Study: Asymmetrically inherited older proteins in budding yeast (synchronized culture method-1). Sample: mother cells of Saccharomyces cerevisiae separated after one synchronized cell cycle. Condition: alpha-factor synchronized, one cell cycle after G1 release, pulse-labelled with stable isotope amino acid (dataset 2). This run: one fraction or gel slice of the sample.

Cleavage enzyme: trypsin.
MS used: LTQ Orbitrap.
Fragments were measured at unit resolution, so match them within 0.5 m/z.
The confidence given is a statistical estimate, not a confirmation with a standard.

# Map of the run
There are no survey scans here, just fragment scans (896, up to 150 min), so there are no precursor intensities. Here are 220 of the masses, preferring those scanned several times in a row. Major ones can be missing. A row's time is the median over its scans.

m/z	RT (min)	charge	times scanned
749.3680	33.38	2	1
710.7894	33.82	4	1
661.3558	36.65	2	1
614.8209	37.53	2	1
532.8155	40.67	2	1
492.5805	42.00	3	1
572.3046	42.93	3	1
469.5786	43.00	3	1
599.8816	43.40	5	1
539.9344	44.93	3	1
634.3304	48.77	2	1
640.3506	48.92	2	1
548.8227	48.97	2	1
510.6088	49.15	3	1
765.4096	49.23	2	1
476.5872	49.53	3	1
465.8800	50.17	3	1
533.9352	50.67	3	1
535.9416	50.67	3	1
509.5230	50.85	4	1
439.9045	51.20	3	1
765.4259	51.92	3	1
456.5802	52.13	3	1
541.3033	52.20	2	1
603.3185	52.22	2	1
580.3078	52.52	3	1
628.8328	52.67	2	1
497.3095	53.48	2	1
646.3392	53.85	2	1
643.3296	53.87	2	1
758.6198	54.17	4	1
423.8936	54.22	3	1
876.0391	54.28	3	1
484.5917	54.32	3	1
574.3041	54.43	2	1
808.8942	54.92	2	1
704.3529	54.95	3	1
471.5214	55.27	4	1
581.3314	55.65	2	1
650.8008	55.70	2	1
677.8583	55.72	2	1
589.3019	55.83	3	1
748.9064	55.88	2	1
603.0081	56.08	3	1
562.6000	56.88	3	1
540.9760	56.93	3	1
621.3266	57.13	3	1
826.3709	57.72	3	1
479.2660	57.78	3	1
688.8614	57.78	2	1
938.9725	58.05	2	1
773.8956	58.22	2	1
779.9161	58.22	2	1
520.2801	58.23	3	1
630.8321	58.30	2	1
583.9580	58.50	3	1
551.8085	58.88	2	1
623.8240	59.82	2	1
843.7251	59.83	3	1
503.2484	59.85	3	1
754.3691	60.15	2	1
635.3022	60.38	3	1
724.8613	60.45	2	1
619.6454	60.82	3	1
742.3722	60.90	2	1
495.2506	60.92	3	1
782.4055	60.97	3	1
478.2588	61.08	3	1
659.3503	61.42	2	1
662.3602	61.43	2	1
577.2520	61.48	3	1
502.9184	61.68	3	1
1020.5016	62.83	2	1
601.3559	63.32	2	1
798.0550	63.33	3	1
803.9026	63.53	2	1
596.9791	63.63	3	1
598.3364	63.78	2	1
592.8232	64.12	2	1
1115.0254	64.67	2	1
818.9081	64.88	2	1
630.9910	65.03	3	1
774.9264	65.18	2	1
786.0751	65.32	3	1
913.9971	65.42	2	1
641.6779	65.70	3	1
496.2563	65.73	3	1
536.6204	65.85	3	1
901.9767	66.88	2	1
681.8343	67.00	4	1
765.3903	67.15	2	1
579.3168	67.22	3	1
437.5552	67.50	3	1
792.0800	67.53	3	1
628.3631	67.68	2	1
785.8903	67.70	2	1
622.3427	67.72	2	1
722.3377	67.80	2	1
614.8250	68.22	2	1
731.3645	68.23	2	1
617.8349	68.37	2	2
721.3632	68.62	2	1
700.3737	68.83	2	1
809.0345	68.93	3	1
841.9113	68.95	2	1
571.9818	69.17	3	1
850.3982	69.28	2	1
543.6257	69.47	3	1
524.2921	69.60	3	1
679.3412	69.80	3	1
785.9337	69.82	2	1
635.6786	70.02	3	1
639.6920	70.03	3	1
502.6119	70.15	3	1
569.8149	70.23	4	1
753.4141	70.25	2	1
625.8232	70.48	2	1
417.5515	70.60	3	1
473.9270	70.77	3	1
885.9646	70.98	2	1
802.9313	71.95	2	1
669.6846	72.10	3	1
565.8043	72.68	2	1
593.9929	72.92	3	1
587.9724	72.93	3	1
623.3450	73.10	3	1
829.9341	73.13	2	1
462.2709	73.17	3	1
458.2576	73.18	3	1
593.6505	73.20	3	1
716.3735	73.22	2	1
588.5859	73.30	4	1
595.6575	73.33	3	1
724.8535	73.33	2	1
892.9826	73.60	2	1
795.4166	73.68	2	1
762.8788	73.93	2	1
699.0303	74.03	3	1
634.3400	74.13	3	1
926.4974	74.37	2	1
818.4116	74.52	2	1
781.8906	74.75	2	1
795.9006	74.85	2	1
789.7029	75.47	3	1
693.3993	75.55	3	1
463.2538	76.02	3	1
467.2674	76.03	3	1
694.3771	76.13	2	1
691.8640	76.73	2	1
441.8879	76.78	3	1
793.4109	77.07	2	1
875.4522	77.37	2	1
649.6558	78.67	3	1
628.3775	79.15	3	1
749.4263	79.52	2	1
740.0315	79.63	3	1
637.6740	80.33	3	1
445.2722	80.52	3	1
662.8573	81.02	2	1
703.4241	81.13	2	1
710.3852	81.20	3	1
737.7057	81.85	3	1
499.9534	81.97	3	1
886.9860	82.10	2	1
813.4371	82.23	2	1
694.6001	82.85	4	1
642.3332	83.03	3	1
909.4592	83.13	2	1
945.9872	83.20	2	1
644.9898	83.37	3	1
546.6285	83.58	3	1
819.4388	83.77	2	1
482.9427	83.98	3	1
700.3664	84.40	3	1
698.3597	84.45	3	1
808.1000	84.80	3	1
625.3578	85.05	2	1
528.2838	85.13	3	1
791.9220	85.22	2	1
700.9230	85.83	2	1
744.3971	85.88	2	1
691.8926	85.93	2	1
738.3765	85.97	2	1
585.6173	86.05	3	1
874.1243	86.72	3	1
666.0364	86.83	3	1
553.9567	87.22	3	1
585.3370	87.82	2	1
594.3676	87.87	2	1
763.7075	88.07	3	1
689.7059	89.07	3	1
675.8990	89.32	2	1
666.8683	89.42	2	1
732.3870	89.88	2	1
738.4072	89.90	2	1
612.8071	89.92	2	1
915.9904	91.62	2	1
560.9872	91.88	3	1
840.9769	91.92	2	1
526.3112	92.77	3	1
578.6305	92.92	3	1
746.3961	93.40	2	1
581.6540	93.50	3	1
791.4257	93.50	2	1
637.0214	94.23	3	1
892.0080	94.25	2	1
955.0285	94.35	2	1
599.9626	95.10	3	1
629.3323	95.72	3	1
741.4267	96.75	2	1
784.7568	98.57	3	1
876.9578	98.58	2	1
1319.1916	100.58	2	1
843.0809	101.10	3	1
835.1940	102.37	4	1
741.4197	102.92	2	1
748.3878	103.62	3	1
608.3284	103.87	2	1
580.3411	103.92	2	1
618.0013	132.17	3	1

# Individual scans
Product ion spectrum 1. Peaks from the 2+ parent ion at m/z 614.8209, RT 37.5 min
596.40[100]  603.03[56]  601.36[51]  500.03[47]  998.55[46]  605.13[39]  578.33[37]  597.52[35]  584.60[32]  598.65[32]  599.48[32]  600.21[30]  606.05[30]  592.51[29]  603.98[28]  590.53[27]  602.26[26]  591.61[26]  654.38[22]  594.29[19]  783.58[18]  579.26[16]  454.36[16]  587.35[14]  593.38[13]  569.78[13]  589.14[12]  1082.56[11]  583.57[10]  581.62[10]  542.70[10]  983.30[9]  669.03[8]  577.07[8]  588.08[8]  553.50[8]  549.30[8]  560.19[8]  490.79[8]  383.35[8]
Likeliest peptide: MVSQETVAHVK
Confidence: 99%
Source protein: Glutaredoxin-2 (GRX2, P17695)
What each peak is: [(500.03, "y9²⁺"), (998.55, "y9"), (654.38, "y6"), (783.58, "y7"), (454.36, "y4"), (1082.56, "b10"), (983.30, "b9"), (553.50, "y5"), (549.30, "y10²⁺"), (490.79, "y9-H2O²⁺"), (383.35, "y3")]

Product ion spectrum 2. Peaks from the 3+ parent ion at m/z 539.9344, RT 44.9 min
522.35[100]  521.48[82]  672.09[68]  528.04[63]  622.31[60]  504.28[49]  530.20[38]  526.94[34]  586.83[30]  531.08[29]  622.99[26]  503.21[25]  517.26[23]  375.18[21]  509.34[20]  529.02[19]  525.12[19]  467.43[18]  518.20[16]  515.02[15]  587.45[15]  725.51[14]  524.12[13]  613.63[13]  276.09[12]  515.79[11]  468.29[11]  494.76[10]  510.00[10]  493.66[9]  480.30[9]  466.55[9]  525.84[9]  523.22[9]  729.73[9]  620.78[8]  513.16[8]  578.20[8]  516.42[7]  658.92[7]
Likeliest peptide: NM[Oxidation]IFIGEDHIGIDK
Confidence: 60%
Source protein: Nucleolar pre-ribosomal-associated protein 1 (URB1, P34241), if the peptide is right
What each peak is: [(522.35, "b4"), (622.31, "y11²⁺ or b11²⁺"), (504.28, "b4-H2O"), (375.18, "y3 or b3"), (523.22, "b4+i")]

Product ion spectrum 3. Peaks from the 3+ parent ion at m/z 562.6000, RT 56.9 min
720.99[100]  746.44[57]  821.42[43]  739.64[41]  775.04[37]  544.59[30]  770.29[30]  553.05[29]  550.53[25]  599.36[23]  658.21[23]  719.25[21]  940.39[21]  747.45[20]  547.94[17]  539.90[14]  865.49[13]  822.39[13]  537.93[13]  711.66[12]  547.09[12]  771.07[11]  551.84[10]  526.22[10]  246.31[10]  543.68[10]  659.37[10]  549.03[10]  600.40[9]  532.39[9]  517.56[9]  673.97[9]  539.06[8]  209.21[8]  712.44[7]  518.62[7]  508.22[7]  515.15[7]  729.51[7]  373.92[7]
Likeliest peptide: HAMTGC[Carbamidomethyl]YLFSHEVK[Label:13C(6)]
Confidence: 65%
Source protein: Dolichyl-phosphate-mannose--protein mannosyltransferase 1 (PMT1, P33775), if the peptide is right
What each peak is: [(821.42, "b7"), (739.64, "y12²⁺"), (775.04, "y13²⁺"), (658.21, "b6"), (865.49, "y7"), (822.39, "b7+i"), (659.37, "b6+i"), (532.39, "b9-H2O²⁺"), (673.97, "y11²⁺"), (209.21, "b2"), (515.15, "y8²⁺")]

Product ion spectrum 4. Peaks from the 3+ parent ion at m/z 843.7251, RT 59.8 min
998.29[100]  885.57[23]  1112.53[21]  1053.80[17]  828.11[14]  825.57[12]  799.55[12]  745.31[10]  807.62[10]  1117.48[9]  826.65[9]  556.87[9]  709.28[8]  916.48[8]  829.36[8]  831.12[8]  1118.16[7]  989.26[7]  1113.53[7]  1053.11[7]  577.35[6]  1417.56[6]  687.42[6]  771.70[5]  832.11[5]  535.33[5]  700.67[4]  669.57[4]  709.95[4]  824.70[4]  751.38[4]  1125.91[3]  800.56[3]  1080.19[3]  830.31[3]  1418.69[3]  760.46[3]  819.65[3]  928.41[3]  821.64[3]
Likeliest peptide: FMQQPQPEHMYPVNQSNTPQK
Confidence: 90%
Source protein: Protein WHI3 (WHI3, P34761)
What each peak is: [(998.29, "y17²⁺"), (885.57, "y15²⁺"), (1112.53, "y10"), (1053.80, "y18-NH3²⁺"), (828.11, "y14-H2O²⁺"), (807.62, "b13²⁺"), (1117.48, "y19-NH3²⁺ or y19-H2O²⁺"), (556.87, "y10²⁺"), (709.28, "b11²⁺"), (916.48, "y8"), (829.36, "a7"), (1113.53, "y10+i"), (1053.11, "y18-H2O²⁺"), (1417.56, "b11"), (535.33, "b4"), (1125.91, "y19²⁺"), (1418.69, "b11+i"), (760.46, "b6"), (928.41, "b15²⁺")]

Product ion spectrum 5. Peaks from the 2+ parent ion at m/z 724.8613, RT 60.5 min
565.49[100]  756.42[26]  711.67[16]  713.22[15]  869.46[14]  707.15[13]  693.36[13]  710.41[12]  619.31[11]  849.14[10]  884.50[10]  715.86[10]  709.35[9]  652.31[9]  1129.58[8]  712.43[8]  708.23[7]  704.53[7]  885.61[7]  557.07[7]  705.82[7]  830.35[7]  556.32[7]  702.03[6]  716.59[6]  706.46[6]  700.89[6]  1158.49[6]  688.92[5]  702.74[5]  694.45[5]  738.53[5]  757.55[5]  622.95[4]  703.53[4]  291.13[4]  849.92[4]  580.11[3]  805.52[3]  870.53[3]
Likeliest peptide: FGDPYLHNTIGSK
Confidence: 99%
Source protein: Golgi to ER traffic protein 4 (GET4, Q12125)
What each peak is: [(565.49, "y10²⁺"), (756.42, "y7"), (869.46, "y8"), (693.36, "b6"), (619.31, "y6"), (715.86, "p-H2O²⁺"), (1129.58, "y10"), (830.35, "b7"), (556.32, "y10-H2O²⁺"), (1158.49, "b10"), (694.45, "b6+i"), (757.55, "y7+i"), (622.95, "y11²⁺"), (291.13, "y3"), (870.53, "y8+i")]

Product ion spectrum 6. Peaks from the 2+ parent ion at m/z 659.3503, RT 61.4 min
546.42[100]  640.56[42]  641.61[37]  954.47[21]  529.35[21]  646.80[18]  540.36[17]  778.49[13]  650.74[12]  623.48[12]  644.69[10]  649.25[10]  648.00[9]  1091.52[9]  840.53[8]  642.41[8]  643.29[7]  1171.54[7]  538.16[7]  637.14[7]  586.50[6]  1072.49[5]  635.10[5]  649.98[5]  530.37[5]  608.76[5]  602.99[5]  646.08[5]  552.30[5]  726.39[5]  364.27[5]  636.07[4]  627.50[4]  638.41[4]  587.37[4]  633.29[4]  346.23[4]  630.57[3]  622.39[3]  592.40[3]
Likeliest peptide: LIHNNADFFVK
Confidence: 99%
Source protein: T-complex protein 1 subunit eta (CCT7, P42943)
What each peak is: [(546.42, "y9²⁺"), (954.47, "y8"), (540.36, "y4"), (778.49, "b7"), (1091.52, "y9"), (840.53, "y7"), (1171.54, "b10"), (1072.49, "b9"), (602.99, "y10²⁺"), (726.39, "y6"), (364.27, "b3"), (638.41, "y5-NH3"), (346.23, "b3-H2O"), (592.40, "b5")]

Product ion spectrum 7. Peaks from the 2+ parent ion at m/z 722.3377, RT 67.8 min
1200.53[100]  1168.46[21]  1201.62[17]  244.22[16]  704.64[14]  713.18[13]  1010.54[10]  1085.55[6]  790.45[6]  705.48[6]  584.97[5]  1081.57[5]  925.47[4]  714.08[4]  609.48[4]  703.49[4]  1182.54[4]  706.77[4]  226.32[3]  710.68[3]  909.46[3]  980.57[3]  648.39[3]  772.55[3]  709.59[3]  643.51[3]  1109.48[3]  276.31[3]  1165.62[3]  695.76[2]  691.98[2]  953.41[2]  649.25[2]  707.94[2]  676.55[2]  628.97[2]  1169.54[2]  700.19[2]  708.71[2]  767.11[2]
Likeliest peptide: FQSAGYFFHDPK
Confidence: 99%
Source protein: 4-aminobutyrate aminotransferase (UGA1, P17649)
What each peak is: [(1200.53, "b10"), (1168.46, "y10"), (1201.62, "b10+i"), (244.22, "y2"), (713.18, "p-H2O²⁺"), (1010.54, "y8"), (1085.55, "b9"), (790.45, "y6"), (584.97, "y10²⁺"), (1081.57, "y9"), (1182.54, "b10-H2O"), (772.55, "y6-H2O"), (643.51, "y5"), (276.31, "b2"), (953.41, "y7"), (1169.54, "y10+i")]

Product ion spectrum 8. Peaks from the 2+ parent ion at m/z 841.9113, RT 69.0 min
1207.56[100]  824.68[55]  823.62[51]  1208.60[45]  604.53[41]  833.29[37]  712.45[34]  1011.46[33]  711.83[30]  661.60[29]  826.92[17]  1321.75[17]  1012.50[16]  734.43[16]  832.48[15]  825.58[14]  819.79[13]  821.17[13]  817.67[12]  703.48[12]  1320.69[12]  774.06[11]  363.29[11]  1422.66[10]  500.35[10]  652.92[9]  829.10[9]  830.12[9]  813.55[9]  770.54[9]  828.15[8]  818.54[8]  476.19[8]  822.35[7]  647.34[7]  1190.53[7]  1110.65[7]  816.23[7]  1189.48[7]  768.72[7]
Likeliest peptide: FITNPVYNSFHSEK
Confidence: 99%
Source protein: Protein PBN1 (PBN1, P25580)
What each peak is: [(1207.56, "y10"), (1208.60, "y10+i"), (604.53, "y10²⁺"), (833.29, "p-H2O²⁺"), (1011.46, "y8"), (711.83, "y12²⁺"), (661.60, "y11²⁺"), (1321.75, "y11"), (1012.50, "y8+i"), (734.43, "y6"), (817.67, "b7-H2O"), (1320.69, "b11"), (363.29, "y3"), (1422.66, "y12"), (500.35, "y4"), (476.19, "b4"), (647.34, "y5"), (1190.53, "y10-NH3"), (1110.65, "y9"), (1189.48, "y10-H2O"), (768.72, "y13²⁺")]

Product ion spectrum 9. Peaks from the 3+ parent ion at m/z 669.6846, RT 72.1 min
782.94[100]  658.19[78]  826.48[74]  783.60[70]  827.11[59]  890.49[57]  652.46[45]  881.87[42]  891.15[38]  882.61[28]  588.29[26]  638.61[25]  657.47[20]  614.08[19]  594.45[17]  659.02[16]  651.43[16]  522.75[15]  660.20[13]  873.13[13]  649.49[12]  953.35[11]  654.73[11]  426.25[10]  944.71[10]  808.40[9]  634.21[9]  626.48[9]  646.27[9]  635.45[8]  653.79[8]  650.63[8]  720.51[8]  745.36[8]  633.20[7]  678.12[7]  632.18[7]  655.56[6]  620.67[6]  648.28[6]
Likeliest peptide: LNQSPLGAGALAGHPYGIDR
Confidence: 90%
Source protein: Argininosuccinate lyase (ARG4, P04076)
What each peak is: [(782.94, "y16²⁺"), (826.48, "y17²⁺"), (890.49, "y18²⁺"), (614.08, "y12²⁺"), (649.49, "y13²⁺"), (426.25, "b4-NH3"), (720.51, "y6"), (678.12, "y14²⁺"), (632.18, "y19³⁺")]

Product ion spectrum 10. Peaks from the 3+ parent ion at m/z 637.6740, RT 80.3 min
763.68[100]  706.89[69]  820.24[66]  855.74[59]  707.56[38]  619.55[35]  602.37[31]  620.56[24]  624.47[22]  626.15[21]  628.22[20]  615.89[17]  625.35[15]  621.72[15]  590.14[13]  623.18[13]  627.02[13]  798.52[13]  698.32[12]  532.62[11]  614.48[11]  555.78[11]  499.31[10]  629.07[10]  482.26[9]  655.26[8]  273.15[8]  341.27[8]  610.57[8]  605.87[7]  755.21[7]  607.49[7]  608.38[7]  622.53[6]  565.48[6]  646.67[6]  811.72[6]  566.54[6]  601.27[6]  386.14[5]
Likeliest peptide: SNALLFSDHQPVNLTVR
Confidence: 99%
Source protein: Phosphatidylinositol 4,5-bisphosphate 5-phosphatase INP54 (INP54, Q08227)
What each peak is: [(763.68, "y13²⁺"), (706.89, "y12²⁺"), (820.24, "y14²⁺"), (855.74, "y15²⁺"), (602.37, "y5"), (624.47, "y11-H2O²⁺"), (628.22, "b6-H2O"), (590.14, "y10²⁺"), (798.52, "y7"), (532.62, "y9²⁺"), (499.31, "b5"), (629.07, "b6-H2O+i"), (482.26, "b5-NH3"), (655.26, "b12²⁺"), (273.15, "b3"), (605.87, "b11²⁺"), (386.14, "b4")]

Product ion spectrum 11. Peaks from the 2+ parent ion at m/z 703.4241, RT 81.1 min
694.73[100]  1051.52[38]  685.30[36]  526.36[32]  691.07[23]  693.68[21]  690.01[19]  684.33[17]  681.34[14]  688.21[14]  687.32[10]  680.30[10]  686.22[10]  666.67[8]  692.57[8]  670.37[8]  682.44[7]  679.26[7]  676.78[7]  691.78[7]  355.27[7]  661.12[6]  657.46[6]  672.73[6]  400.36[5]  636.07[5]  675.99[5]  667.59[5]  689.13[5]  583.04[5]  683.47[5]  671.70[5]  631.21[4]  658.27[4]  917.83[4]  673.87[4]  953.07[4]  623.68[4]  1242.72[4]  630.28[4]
Likeliest peptide: QLLPETTIIHLK
Confidence: 90%
Source protein: Transmembrane protein 115 homolog (YOL107W, Q12239)
What each peak is: [(694.73, "p-H2O²⁺"), (1051.52, "y9"), (526.36, "y9²⁺"), (355.27, "b3"), (583.04, "y10²⁺"), (623.68, "y5"), (1242.72, "b11-NH3")]

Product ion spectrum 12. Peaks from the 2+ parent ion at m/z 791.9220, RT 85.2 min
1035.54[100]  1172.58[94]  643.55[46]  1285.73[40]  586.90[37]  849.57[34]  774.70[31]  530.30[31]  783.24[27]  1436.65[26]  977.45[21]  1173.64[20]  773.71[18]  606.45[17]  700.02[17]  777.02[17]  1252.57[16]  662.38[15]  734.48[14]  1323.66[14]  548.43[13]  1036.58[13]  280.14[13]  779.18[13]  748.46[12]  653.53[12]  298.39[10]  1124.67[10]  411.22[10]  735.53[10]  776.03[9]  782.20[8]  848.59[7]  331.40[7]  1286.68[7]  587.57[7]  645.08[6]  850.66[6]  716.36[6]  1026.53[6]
Likeliest peptide: SPILHWNEFQALK
Confidence: 99%
Source protein: Glutamate synthase [NADH] (GLT1, Q12680)
What each peak is: [(1035.54, "y8"), (1172.58, "y9"), (643.55, "y10²⁺"), (1285.73, "y10"), (586.90, "y9²⁺"), (849.57, "y7"), (530.30, "b5-H2O"), (783.24, "p-H2O²⁺"), (1436.65, "b12"), (977.45, "b8"), (1173.64, "y9+i"), (606.45, "y5"), (700.02, "y11²⁺"), (1252.57, "b10"), (662.38, "b11²⁺"), (734.48, "b6"), (1323.66, "b11"), (548.43, "b5"), (1036.58, "y8+i"), (280.14, "b3-H2O"), (748.46, "y12²⁺"), (298.39, "b3"), (1124.67, "b9"), (411.22, "b4"), (848.59, "b7"), (331.40, "y3"), (1286.68, "y10+i"), (850.66, "y7+i"), (716.36, "b6-H2O")]

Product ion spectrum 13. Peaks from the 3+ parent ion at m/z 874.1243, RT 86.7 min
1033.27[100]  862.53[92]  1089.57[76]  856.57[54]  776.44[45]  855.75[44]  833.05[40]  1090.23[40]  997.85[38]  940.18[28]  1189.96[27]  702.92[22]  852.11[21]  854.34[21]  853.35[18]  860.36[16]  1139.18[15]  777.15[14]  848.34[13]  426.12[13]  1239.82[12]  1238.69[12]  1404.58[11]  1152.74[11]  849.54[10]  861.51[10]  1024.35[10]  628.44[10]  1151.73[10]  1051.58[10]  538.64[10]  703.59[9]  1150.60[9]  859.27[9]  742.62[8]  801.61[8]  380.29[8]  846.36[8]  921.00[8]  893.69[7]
Likeliest peptide: QNTVIADTLIFPTNQASPHHIFR
Confidence: 90%
Source protein: NADP-dependent 3-hydroxy acid dehydrogenase (YMR226C, Q05016)
What each peak is: [(1033.27, "y18²⁺"), (1089.57, "y19²⁺"), (776.44, "y13²⁺"), (855.75, "b16-H2O²⁺"), (833.05, "y14²⁺"), (997.85, "y17²⁺"), (940.18, "y16²⁺"), (1189.96, "y21²⁺"), (702.92, "y12²⁺"), (1139.18, "y20²⁺"), (426.12, "b4-NH3"), (1404.58, "y12"), (1051.58, "b10-H2O"), (893.69, "y7")]

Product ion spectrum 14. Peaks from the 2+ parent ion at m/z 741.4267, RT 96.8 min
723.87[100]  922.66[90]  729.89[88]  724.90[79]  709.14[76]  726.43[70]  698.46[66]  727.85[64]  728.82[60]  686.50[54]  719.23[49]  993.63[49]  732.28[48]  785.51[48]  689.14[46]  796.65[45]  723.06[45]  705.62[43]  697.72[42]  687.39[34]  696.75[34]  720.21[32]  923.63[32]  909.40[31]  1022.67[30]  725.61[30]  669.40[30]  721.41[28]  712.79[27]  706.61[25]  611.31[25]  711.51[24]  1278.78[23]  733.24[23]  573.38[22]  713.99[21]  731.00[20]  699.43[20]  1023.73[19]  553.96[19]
Likeliest peptide: FIDLAHVLLQQGK
Confidence: 99%
Source protein: Vacuolar protein sorting-associated protein 16 (VPS16, Q03308)
What each peak is: [(922.66, "y8"), (686.50, "y6"), (993.63, "y9"), (732.28, "p-H2O²⁺"), (785.51, "y7"), (796.65, "b7"), (923.63, "y8+i"), (1022.67, "b9"), (669.40, "a6 or y6-NH3"), (611.31, "y11²⁺"), (1278.78, "b11"), (573.38, "y5"), (1023.73, "b9+i"), (553.96, "y10²⁺")]

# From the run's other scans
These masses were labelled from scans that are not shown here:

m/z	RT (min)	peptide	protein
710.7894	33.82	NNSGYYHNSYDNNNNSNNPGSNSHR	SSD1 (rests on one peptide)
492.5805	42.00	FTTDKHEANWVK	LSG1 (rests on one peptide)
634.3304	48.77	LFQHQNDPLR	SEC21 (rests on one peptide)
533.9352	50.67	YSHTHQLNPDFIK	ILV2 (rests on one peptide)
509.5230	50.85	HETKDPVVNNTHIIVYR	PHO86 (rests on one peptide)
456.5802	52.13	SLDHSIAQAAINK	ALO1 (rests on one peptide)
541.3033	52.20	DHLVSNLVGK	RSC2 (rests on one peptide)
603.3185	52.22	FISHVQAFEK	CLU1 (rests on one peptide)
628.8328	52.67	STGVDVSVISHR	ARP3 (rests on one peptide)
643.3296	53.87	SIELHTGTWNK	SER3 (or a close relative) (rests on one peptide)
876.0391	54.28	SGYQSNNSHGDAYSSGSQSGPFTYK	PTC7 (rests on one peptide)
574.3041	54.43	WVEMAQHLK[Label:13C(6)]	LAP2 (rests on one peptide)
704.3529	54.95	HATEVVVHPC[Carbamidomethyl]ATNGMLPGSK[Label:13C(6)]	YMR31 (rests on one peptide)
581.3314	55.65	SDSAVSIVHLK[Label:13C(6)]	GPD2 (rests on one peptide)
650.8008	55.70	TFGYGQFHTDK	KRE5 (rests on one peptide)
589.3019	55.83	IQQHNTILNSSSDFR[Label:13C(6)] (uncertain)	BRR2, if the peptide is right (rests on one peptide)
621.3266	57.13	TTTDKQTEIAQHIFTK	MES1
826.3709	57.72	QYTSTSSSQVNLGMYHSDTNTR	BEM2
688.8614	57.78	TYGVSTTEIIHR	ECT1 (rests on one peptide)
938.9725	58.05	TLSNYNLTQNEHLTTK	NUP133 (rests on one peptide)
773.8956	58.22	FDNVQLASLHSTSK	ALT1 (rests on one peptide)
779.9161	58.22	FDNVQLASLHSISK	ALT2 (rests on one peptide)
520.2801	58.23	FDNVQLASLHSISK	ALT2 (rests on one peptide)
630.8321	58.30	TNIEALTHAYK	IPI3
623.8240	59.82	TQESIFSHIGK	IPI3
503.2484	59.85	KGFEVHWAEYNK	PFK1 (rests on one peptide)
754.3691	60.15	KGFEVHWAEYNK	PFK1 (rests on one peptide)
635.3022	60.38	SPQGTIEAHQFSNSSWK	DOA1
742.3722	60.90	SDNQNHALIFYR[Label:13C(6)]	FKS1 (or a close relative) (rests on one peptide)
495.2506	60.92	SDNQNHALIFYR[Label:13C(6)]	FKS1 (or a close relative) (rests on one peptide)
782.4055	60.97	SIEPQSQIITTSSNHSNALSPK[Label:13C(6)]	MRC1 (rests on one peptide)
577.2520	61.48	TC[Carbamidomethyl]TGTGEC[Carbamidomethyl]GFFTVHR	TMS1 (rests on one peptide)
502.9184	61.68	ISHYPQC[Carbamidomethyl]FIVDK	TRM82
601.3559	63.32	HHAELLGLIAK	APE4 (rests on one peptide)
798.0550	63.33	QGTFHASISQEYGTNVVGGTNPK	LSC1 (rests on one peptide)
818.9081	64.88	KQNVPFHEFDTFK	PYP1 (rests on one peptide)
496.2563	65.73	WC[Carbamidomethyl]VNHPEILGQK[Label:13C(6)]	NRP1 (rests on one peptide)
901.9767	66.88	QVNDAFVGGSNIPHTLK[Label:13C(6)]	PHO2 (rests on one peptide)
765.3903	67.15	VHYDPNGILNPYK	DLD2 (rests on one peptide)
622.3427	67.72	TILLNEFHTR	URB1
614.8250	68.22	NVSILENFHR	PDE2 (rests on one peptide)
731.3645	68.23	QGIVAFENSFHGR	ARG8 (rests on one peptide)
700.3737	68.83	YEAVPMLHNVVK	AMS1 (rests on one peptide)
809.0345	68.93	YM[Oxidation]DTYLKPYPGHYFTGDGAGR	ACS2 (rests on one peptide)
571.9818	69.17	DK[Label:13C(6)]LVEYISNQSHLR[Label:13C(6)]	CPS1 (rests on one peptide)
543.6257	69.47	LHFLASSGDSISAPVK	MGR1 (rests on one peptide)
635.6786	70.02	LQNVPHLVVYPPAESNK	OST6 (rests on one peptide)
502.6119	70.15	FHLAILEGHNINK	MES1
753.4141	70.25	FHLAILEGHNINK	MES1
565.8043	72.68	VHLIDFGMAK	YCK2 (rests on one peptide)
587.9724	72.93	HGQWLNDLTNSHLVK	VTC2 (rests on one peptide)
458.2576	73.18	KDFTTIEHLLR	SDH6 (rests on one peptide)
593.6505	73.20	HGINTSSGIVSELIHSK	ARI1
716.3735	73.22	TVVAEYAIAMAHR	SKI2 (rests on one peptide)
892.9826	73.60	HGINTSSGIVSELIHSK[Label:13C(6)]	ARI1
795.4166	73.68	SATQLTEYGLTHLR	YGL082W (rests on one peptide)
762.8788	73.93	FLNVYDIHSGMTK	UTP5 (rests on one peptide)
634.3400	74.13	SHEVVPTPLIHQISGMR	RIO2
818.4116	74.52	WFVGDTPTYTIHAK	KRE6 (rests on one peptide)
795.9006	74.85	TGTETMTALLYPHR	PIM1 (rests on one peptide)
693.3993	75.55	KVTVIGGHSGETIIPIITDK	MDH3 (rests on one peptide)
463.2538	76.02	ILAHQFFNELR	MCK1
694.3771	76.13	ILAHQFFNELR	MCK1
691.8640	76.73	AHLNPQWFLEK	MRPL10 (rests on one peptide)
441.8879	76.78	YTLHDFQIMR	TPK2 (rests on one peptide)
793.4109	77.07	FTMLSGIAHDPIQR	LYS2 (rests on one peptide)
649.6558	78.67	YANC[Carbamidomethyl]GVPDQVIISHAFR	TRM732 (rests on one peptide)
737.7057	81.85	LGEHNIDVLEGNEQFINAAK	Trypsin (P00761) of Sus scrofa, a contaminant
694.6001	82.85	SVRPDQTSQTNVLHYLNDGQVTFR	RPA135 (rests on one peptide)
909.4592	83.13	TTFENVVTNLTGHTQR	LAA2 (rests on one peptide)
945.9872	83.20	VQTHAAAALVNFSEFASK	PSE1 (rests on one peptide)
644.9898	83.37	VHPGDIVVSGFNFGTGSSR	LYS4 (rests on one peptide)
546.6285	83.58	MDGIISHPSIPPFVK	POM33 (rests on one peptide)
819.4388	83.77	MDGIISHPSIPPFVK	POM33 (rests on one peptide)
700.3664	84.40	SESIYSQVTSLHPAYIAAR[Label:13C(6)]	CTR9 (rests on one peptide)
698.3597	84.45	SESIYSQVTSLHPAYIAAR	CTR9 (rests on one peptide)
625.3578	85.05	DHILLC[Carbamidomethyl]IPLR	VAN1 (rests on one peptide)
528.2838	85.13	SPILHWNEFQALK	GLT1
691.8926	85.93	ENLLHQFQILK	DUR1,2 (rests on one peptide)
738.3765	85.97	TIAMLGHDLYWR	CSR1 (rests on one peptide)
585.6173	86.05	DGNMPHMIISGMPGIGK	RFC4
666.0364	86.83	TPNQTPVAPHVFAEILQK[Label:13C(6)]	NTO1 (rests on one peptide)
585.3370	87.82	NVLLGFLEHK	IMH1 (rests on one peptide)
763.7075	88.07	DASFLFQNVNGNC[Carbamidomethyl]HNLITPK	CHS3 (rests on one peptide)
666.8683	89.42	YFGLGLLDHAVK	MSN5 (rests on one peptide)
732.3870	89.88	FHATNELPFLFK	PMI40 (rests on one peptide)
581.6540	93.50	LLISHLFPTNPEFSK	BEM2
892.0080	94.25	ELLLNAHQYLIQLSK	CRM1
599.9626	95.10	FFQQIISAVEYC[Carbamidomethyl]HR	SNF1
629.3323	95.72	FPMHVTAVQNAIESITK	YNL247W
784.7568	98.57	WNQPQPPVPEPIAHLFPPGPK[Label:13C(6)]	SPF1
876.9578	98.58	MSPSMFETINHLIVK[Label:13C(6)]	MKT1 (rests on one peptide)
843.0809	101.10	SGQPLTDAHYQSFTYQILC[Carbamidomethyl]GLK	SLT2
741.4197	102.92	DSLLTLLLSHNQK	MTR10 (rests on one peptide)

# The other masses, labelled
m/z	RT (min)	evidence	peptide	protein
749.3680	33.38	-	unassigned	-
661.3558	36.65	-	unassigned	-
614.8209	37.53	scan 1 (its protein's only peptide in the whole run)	MVSQETVAHVK	GRX2 (rests on one peptide)
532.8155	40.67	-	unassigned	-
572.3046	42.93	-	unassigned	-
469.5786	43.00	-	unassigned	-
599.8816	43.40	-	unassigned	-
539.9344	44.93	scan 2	NM[Oxidation]IFIGEDHIGIDK (uncertain)	URB1, if the peptide is right
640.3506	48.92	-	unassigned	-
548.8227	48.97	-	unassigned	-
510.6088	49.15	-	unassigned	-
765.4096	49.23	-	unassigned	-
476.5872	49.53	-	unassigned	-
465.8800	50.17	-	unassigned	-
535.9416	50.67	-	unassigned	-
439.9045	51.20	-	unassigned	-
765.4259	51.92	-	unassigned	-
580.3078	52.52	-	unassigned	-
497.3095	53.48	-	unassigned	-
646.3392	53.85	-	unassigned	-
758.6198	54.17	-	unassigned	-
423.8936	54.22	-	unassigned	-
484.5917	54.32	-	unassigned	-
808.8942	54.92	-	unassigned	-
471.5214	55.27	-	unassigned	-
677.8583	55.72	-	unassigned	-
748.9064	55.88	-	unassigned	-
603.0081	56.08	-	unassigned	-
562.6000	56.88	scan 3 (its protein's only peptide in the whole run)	HAMTGC[Carbamidomethyl]YLFSHEVK[Label:13C(6)] (uncertain)	PMT1, if the peptide is right (rests on one peptide)
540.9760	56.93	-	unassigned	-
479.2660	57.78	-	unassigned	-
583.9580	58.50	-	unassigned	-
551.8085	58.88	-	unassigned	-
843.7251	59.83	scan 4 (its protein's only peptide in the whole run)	FMQQPQPEHMYPVNQSNTPQK	WHI3 (rests on one peptide)
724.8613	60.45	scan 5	FGDPYLHNTIGSK	GET4
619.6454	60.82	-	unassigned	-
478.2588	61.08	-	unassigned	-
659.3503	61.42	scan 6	LIHNNADFFVK	CCT7
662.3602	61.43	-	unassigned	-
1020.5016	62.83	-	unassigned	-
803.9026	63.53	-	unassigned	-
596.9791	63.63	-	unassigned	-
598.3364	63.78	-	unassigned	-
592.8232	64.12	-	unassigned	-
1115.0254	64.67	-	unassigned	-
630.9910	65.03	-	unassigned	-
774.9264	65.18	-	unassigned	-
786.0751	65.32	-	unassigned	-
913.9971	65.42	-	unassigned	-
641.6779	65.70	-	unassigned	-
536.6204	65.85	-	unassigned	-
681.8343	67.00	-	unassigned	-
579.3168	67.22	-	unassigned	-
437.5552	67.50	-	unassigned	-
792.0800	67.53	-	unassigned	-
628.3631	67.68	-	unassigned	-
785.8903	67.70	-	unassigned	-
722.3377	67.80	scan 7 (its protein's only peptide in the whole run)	FQSAGYFFHDPK	UGA1 (rests on one peptide)
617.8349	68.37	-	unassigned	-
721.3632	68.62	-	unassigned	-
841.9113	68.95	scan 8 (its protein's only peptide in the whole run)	FITNPVYNSFHSEK	PBN1 (rests on one peptide)
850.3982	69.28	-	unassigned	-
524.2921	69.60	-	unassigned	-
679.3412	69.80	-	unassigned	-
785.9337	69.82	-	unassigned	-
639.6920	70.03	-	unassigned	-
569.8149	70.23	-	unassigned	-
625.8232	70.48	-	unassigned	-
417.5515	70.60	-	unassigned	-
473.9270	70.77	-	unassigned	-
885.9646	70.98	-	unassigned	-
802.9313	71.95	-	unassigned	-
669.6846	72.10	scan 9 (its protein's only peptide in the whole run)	LNQSPLGAGALAGHPYGIDR	ARG4 (rests on one peptide)
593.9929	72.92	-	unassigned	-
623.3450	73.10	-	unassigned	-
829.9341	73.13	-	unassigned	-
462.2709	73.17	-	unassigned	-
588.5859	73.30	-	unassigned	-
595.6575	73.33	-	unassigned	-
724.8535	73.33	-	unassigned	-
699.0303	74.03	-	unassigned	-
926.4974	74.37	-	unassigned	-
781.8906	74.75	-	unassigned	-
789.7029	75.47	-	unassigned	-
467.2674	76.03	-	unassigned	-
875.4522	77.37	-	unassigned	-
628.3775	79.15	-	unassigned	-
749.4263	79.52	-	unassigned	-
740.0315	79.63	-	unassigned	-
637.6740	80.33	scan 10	SNALLFSDHQPVNLTVR	INP54
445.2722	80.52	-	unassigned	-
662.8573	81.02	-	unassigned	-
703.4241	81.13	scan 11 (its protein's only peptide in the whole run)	QLLPETTIIHLK	YOL107W (rests on one peptide)
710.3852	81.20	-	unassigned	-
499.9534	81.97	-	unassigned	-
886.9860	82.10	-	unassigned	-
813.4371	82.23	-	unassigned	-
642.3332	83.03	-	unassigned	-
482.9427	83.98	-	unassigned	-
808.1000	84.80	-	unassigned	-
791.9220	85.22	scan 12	SPILHWNEFQALK	GLT1
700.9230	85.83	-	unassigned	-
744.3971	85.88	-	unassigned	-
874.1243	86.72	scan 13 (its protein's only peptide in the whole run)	QNTVIADTLIFPTNQASPHHIFR	YMR226C (rests on one peptide)
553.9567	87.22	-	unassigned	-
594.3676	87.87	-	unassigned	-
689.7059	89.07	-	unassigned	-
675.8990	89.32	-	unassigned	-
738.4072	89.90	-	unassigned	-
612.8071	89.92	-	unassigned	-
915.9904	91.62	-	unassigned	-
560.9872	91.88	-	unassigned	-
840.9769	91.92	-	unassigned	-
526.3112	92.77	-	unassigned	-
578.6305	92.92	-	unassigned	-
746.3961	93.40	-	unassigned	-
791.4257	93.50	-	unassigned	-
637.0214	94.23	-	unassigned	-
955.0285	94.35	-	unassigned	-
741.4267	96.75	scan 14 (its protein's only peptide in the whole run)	FIDLAHVLLQQGK	VPS16 (rests on one peptide)
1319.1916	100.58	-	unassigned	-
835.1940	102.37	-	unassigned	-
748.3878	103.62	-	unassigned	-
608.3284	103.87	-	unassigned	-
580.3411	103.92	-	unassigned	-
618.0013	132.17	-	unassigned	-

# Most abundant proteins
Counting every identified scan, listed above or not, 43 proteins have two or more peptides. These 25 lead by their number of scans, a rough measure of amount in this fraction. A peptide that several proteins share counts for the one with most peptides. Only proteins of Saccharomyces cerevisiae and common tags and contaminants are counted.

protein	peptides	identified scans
Elongation factor 1-alpha (TEF1, P02994)	4	20
Phosphoglycerate kinase (PGK1, P00560)	3	17
Fatty acid synthase subunit beta (FAS1, P07149)	3	6
Heat shock protein SSA2 (SSA2, P10592) (or a close relative)	3	6
V-type proton ATPase catalytic subunit A (VMA1, P17255)	3	5
Endoplasmic reticulum transmembrane helix translocase (SPF1, P39986)	3	4
Methionine--tRNA ligase, cytoplasmic (MES1, P00958)	3	4
Fatty acid synthase subunit alpha (FAS2, P19097)	2	4
NADPH-dependent aldehyde reductase ARI1 (ARI1, P53111)	2	4
Large ribosomal subunit protein uL6A (RPL9A, P05738) (or a close relative)	2	4
Protein kinase MCK1 (MCK1, P21965)	2	4
Serine/threonine-protein kinase RIO2 (RIO2, P40160)	2	4
Oxalate--CoA ligase (PCS60, P38137)	2	4
Glutamate synthase [NADH] (GLT1, Q12680)	2	4
Large ribosomal subunit protein uL3 (RPL3, P14126)	2	4
Pyruvate kinase 1 (CDC19, P00549)	3	3
Replication factor C subunit 4 (RFC4, P40339)	3	3
Trehalose synthase complex regulatory subunit TSL1 (TSL1, P38427)	2	3
Cysteine--tRNA ligase (YNL247W, P53852)	2	3
Protein DOA1 (DOA1, P36037)	2	3
Golgi to ER traffic protein 4 (GET4, Q12125)	2	3
T-complex protein 1 subunit eta (CCT7, P42943)	2	3
Nucleolar protein 6 (NOP6, Q07623)	2	3
5-methyltetrahydropteroyltriglutamate--homocysteine methyltransferase (MET6, P05694)	2	3
Mitogen-activated protein kinase SLT2/MPK1 (SLT2, Q00772)	2	3